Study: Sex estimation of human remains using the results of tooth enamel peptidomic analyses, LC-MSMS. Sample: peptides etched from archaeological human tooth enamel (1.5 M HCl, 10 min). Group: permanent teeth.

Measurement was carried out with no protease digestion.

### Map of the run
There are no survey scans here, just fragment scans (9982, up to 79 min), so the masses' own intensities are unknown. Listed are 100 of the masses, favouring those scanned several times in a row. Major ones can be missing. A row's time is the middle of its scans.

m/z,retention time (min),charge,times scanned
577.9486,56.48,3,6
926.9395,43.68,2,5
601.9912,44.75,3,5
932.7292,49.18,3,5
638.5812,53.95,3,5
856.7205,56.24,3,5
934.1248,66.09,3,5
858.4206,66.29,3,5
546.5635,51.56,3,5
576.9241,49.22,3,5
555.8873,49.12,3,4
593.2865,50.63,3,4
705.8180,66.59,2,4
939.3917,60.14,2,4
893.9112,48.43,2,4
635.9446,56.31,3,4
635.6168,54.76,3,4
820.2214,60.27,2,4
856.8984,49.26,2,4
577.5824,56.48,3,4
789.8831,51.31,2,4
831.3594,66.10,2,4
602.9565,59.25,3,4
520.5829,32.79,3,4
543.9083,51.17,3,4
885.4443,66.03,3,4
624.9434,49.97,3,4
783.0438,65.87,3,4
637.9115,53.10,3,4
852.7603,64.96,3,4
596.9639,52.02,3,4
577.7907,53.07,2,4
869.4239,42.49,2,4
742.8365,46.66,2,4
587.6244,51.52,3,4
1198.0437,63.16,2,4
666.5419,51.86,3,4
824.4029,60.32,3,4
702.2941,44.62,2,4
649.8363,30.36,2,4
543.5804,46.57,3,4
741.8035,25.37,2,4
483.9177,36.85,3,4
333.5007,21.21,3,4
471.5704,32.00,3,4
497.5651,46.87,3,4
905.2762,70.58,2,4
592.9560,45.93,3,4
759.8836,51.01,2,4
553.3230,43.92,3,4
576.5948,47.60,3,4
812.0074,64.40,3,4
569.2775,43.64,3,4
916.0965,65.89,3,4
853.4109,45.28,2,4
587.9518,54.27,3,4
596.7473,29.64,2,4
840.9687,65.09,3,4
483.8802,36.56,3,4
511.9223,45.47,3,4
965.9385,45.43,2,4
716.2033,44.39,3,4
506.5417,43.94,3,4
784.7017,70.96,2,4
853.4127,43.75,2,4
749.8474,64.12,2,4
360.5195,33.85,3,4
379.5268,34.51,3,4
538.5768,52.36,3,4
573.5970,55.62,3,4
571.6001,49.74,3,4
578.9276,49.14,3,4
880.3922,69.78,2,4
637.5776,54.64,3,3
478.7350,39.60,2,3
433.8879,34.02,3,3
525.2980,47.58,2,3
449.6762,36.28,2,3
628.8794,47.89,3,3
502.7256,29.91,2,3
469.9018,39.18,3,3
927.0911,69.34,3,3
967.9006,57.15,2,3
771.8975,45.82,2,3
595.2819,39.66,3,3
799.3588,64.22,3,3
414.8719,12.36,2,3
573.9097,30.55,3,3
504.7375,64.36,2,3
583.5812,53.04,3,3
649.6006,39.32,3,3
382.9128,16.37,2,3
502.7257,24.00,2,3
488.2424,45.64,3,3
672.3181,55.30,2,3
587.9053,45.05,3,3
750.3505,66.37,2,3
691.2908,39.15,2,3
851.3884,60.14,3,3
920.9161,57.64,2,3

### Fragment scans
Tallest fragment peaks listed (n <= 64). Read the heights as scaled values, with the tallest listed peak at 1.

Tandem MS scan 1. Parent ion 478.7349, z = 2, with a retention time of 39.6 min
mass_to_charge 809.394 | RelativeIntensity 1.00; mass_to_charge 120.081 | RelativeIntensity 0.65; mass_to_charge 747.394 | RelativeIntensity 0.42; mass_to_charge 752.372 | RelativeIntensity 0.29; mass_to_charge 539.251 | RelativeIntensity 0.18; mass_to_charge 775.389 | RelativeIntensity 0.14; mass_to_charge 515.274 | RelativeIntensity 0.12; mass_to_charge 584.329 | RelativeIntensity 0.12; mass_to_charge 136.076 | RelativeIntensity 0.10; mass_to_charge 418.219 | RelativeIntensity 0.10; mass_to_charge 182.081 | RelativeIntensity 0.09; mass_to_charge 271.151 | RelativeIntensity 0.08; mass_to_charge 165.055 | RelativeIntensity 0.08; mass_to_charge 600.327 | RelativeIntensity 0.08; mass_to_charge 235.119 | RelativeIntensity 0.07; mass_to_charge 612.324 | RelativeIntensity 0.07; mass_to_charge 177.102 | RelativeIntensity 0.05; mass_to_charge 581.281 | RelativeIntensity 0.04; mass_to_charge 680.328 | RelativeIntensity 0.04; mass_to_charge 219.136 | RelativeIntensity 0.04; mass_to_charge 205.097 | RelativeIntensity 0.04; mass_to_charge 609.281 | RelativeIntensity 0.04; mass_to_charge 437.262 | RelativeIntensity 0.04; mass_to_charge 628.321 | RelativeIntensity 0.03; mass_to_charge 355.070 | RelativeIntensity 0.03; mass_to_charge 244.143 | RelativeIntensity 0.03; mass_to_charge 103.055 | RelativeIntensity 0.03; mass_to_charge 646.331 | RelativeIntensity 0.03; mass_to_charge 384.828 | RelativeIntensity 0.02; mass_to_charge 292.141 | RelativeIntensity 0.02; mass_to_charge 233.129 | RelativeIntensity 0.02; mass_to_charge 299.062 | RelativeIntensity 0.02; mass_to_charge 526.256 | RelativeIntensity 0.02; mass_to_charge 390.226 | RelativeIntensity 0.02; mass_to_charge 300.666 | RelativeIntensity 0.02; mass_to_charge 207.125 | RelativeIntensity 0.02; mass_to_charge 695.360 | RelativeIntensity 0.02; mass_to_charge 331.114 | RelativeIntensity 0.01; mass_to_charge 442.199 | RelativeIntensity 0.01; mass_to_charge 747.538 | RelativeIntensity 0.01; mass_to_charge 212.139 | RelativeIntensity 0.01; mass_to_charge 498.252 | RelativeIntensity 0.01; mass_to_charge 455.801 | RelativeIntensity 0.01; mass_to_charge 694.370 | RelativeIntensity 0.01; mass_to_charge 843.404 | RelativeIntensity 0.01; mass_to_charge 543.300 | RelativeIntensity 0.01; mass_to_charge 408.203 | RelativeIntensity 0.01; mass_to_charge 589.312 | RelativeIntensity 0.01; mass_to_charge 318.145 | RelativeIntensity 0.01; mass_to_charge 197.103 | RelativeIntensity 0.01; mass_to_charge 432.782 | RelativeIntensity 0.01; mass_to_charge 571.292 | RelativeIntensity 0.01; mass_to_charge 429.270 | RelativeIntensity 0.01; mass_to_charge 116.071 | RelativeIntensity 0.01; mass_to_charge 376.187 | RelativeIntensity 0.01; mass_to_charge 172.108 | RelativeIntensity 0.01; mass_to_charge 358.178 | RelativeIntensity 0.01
Assignment: FGGRPPYY
Probability correct: 99%
Annotation: 120.081 immonium F | 136.076 immonium Y | 177.102 a2 | 182.081 y1 | 205.097 b2 | 271.151 internal GGR | 358.178 internal PPY | 390.226 a4 | 418.219 b4 | 442.199 y3 | 515.274 b5 | 539.251 y4 | 584.329 a6 | 612.324 b6 | 747.394 a7 | 752.372 y6 | 775.389 b7 | 809.394 y7

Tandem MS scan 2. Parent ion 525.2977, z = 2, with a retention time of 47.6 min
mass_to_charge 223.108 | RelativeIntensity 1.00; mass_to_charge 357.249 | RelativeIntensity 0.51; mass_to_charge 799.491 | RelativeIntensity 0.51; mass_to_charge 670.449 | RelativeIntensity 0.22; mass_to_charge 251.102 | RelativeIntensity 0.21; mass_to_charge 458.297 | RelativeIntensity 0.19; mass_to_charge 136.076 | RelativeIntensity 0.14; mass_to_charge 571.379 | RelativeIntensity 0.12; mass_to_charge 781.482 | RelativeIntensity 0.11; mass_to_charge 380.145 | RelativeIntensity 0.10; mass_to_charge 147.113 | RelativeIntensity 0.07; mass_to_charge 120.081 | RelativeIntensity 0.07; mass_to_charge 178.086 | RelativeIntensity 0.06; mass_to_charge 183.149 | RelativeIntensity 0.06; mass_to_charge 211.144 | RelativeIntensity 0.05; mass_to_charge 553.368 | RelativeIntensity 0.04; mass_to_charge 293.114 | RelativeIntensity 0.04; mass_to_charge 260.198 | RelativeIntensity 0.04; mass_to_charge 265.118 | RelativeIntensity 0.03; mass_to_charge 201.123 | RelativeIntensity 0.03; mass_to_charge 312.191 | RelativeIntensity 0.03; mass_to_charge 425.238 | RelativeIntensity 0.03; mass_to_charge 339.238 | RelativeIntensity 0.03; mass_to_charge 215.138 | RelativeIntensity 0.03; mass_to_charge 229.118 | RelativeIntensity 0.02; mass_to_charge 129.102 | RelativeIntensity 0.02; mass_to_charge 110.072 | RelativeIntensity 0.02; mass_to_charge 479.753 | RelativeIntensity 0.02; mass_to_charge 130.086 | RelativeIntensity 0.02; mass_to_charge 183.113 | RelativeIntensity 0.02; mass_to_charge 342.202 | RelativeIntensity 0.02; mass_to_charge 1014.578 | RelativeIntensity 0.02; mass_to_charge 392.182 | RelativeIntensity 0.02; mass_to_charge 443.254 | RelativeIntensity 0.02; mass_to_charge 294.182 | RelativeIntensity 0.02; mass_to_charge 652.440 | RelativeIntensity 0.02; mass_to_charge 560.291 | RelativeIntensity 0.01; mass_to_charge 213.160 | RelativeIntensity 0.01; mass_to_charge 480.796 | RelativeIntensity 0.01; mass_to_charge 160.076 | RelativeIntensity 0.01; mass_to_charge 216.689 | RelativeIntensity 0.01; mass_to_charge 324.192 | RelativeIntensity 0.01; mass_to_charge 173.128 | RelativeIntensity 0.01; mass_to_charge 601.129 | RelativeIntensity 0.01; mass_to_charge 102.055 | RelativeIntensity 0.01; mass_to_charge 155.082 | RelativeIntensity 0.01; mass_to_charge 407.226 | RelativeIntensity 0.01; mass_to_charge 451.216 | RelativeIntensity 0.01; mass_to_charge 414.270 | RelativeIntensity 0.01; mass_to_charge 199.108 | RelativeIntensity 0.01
Assignment: SYEVLTPLK
Probability correct: 99%
Annotation: 102.055 immonium E | 129.102 y1-H2O | 130.086 y1-NH3 | 136.076 immonium Y | 147.113 y1 | 183.149 internal PL-CO | 199.108 internal TP | 201.123 internal EV-CO | 211.144 internal PL | 213.160 internal VL | 215.138 internal LT | 223.108 a2 | 229.118 internal EV | 251.102 b2 | 260.198 y2 | 265.118 internal YE-CO | 293.114 internal YE | 294.182 internal LTP-H2O | 312.191 internal LTP | 324.192 internal EVL-H2O | 339.238 y3-H2O | 342.202 internal EVL | 357.249 y3 | 380.145 b3 | 392.182 internal YEV | 458.297 y4 | 553.368 y5-H2O | 571.379 y5 | 652.440 y6-H2O | 670.449 y6 | 781.482 y7-H2O | 799.491 y7

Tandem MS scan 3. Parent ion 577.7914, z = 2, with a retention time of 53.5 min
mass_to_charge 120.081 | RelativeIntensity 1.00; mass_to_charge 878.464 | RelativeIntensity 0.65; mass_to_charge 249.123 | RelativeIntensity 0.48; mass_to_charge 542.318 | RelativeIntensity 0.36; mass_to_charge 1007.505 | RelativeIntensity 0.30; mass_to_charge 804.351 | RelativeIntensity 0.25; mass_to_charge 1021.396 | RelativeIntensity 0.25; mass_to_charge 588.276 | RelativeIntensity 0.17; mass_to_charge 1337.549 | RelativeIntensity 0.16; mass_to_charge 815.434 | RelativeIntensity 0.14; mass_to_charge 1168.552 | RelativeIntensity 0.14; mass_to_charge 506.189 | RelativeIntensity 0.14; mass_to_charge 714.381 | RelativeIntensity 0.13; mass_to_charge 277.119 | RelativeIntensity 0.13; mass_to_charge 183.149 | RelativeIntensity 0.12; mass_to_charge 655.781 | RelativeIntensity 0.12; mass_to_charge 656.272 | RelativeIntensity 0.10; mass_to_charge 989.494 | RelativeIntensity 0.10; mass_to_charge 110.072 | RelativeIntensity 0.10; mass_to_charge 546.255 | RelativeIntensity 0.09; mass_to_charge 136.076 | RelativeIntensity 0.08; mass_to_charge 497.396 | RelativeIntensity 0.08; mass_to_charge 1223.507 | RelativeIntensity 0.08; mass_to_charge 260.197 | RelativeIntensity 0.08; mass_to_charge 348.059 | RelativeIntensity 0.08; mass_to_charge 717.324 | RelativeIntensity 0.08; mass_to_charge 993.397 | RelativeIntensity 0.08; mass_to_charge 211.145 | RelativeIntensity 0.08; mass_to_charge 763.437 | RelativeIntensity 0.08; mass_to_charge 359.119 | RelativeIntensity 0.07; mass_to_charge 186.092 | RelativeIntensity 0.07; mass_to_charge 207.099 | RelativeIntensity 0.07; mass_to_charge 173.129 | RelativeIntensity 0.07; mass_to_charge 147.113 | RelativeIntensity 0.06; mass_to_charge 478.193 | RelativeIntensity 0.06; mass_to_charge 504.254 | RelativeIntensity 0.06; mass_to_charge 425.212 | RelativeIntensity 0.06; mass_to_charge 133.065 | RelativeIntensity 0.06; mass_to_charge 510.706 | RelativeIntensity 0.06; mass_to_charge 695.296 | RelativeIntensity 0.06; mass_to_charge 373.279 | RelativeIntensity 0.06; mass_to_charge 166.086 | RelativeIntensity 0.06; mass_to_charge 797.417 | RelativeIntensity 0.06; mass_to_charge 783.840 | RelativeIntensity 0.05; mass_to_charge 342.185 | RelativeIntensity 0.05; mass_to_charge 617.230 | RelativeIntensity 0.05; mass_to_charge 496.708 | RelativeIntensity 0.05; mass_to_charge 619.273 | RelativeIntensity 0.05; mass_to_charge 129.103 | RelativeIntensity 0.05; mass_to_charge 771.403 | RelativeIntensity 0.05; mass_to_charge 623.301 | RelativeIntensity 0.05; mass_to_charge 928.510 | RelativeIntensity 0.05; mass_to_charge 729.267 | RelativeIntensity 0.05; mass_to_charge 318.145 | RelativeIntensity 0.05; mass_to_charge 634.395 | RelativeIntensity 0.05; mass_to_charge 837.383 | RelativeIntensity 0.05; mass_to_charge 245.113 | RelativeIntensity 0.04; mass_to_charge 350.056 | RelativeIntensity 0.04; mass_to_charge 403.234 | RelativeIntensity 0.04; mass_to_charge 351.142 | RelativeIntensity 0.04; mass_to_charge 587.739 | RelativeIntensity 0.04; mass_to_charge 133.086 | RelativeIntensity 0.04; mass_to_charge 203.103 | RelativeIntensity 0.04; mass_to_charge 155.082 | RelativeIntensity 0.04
Assignment: FEDENFILK
Probability correct: 99%
Annotation: 120.081 immonium F | 129.103 y1-H2O | 147.113 y1 | 249.123 a2 | 260.197 y2 | 277.119 b2 | 359.119 internal DEN | 373.279 y3 | 504.254 y8++ | 506.189 internal DENF | 617.230 b5-H2O | 634.395 y5 | 763.437 y6 | 878.464 y7 | 989.494 y8-H2O | 1007.505 y8

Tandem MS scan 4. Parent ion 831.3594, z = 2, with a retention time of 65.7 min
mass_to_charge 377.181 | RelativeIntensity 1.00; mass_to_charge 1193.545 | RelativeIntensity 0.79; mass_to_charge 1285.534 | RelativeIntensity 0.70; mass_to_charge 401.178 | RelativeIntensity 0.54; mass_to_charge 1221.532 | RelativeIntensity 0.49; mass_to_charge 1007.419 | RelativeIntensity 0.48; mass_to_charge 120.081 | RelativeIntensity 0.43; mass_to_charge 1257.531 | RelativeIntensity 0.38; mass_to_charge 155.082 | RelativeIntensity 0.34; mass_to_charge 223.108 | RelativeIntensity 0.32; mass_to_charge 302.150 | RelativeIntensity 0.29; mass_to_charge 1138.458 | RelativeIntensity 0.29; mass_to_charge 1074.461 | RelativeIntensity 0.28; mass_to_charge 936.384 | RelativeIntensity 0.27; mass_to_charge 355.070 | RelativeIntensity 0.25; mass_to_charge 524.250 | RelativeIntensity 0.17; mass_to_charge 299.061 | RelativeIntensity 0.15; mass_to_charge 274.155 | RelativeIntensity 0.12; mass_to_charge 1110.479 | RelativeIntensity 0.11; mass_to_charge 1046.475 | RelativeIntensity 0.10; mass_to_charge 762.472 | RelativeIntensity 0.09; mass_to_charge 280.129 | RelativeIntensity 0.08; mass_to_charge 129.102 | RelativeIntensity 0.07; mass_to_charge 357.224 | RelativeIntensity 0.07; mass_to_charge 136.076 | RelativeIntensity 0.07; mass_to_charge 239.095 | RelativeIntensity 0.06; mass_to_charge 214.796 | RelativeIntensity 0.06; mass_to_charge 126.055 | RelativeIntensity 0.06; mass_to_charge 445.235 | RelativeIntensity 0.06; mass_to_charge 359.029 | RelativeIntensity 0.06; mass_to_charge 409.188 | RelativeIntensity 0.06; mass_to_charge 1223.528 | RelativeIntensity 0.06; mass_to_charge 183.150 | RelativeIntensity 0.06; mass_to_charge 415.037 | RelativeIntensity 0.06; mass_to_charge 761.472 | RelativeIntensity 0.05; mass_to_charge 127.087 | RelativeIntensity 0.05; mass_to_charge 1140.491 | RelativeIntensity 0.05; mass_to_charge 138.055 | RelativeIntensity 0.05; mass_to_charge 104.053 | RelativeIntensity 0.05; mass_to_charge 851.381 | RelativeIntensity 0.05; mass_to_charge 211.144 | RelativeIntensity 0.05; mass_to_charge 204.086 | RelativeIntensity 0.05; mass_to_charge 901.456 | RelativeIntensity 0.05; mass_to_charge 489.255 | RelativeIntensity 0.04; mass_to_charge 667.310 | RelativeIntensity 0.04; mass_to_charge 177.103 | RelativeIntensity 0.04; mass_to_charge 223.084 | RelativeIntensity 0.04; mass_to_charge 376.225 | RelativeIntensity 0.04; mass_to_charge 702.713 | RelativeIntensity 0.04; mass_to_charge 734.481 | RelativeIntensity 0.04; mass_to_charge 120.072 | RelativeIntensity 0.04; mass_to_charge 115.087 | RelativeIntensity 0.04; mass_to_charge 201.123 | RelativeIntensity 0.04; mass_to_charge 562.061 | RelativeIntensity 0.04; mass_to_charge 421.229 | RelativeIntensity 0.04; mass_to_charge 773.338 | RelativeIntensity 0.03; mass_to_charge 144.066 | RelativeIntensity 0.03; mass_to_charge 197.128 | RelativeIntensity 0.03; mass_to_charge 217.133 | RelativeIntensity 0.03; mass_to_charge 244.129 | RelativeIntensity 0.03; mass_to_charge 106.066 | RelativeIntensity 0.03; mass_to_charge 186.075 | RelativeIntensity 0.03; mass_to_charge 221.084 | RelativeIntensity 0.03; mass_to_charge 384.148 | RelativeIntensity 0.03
Assignment: REDPM(+15.99)AYGAMFPGFG
Probability correct: 99%
Annotation: 104.053 immonium M | 120.081 immonium F | 127.087 internal PG-CO | 136.076 immonium Y | 155.082 internal PG | 223.108 y2 | 280.129 y3 | 302.150 internal FPG | 377.181 y4 | 384.148 b3-NH3 | 401.178 b3 | 524.250 y5 | 936.384 b8 | 1007.419 b9 | 1074.461 b10-CH4SO | 1138.458 b10 | 1221.532 b11-CH4SO | 1257.531 a11 | 1285.534 b11

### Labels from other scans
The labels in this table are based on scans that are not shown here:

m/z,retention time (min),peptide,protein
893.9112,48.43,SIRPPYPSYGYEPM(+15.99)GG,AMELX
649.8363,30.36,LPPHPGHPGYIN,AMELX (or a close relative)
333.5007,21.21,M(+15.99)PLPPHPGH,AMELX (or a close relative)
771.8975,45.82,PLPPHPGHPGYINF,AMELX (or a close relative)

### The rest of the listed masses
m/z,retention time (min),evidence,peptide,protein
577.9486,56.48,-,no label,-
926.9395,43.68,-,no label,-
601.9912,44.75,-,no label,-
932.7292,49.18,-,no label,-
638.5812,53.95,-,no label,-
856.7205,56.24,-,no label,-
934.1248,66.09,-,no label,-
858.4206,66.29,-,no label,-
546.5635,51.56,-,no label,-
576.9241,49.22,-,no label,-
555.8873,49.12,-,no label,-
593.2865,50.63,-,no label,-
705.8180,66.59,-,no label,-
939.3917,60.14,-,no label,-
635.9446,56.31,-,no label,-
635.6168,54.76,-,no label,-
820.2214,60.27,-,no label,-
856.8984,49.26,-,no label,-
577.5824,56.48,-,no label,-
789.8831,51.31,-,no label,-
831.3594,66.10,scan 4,REDPM(+15.99)AYGAMFPGFG,AMBN
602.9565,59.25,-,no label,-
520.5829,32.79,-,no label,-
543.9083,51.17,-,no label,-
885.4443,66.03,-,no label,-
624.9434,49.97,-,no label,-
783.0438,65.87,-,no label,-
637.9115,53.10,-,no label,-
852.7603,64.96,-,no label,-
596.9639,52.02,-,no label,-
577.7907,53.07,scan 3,FEDENFILK,PPIA
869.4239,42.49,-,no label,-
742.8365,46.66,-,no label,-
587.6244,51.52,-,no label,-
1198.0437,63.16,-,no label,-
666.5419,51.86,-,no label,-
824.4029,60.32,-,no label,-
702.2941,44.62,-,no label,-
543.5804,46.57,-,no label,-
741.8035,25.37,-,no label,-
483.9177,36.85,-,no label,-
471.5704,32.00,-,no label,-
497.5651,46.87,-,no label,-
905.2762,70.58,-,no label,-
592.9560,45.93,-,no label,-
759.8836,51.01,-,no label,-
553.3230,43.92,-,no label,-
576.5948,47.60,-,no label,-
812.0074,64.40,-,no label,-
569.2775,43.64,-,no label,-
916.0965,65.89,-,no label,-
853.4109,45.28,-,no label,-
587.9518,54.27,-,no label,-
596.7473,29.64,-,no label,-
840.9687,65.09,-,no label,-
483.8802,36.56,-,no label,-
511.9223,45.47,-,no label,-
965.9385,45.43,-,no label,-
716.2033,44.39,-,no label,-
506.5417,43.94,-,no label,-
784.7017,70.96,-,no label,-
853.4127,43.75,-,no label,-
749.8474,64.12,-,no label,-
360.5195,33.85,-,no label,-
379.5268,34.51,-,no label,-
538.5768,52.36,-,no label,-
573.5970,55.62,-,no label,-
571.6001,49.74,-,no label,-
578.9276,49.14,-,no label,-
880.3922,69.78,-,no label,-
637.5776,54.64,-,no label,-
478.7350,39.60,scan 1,FGGRPPYY,ENAM
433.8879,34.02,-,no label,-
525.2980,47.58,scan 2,SYEVLTPLK,AMELX
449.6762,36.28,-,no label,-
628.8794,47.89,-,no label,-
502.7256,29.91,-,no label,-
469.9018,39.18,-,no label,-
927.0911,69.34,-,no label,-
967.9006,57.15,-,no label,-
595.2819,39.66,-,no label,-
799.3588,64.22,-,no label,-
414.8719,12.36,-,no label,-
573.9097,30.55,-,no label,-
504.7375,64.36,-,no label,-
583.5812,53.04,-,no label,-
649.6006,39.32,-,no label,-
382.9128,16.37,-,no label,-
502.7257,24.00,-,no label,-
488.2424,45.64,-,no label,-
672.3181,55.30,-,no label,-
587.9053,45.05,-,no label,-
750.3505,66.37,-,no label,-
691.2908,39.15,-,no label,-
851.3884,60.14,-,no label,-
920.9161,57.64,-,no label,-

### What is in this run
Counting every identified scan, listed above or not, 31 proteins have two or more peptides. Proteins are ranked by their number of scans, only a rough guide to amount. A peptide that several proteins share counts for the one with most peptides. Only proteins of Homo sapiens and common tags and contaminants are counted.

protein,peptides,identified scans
"Amelogenin, X isoform (AMELX, Q99217)",67,323
"Enamelin (ENAM, Q9NRM1)",52,88
"Ameloblastin (AMBN, Q9NP70)",46,67
"Histone H4 (H4C1, P62805)",5,21
"Actin, cytoplasmic 2 (ACTG1, P63261) (or a close relative)",10,13
"Albumin (ALB, P02768)",8,13
"Amelogenin, Y isoform (AMELY, Q99218)",7,11
"Alpha-1-antitrypsin (SERPINA1, P01009)",6,11
"Elongation factor 1-alpha 1 (EEF1A1, P68104) (or a close relative)",5,6
"Keratin, type II cytoskeletal 8 (KRT8, P05787)",5,6
"Antithrombin-III (SERPINC1, P01008)",4,5
"Histone H2B type 1-K (H2BC12, O60814) (or a close relative)",4,5
"Heat shock cognate 71 kDa protein (HSPA8, P11142)",4,5
"Heat shock protein HSP 90-beta (HSP90AB1, P08238)",3,5
"Vimentin (VIM, P08670)",2,5
"Amelotin (AMTN, Q6UX39)",4,4
"Tubulin alpha-1A chain (TUBA1A, Q71U36) (or a close relative)",4,4
"Histone H1.4 (H1-4, P10412) (or a close relative)",3,3
"60 kDa heat shock protein, mitochondrial (HSPD1, P10809)",3,3
"Histone H2A type 1-A (H2AC1, Q96QV6) (or a close relative)",2,3
"Nucleoside diphosphate kinase A (NME1, P15531) (or a close relative)",2,3
"Complement C4-A (C4A, P0C0L4) (or a close relative)",2,3
"Peptidyl-prolyl cis-trans isomerase A (PPIA, P62937)",2,3
"Tubulin beta-4B chain (TUBB4B, P68371) (or a close relative)",2,2
"Hemoglobin subunit alpha (HBA1, P69905)",2,2
"Alpha-2-macroglobulin (A2M, P01023)",2,2
"Heterogeneous nuclear ribonucleoprotein K (HNRNPK, P61978)",2,2
"Peroxiredoxin-1 (PRDX1, Q06830)",2,2
"Keratin, type I cytoskeletal 18 (KRT18, P05783)",2,2
"Annexin A2 (ANXA2, P07355) (or a close relative)",2,2
"Apolipoprotein A-I (APOA1, P02647)",2,2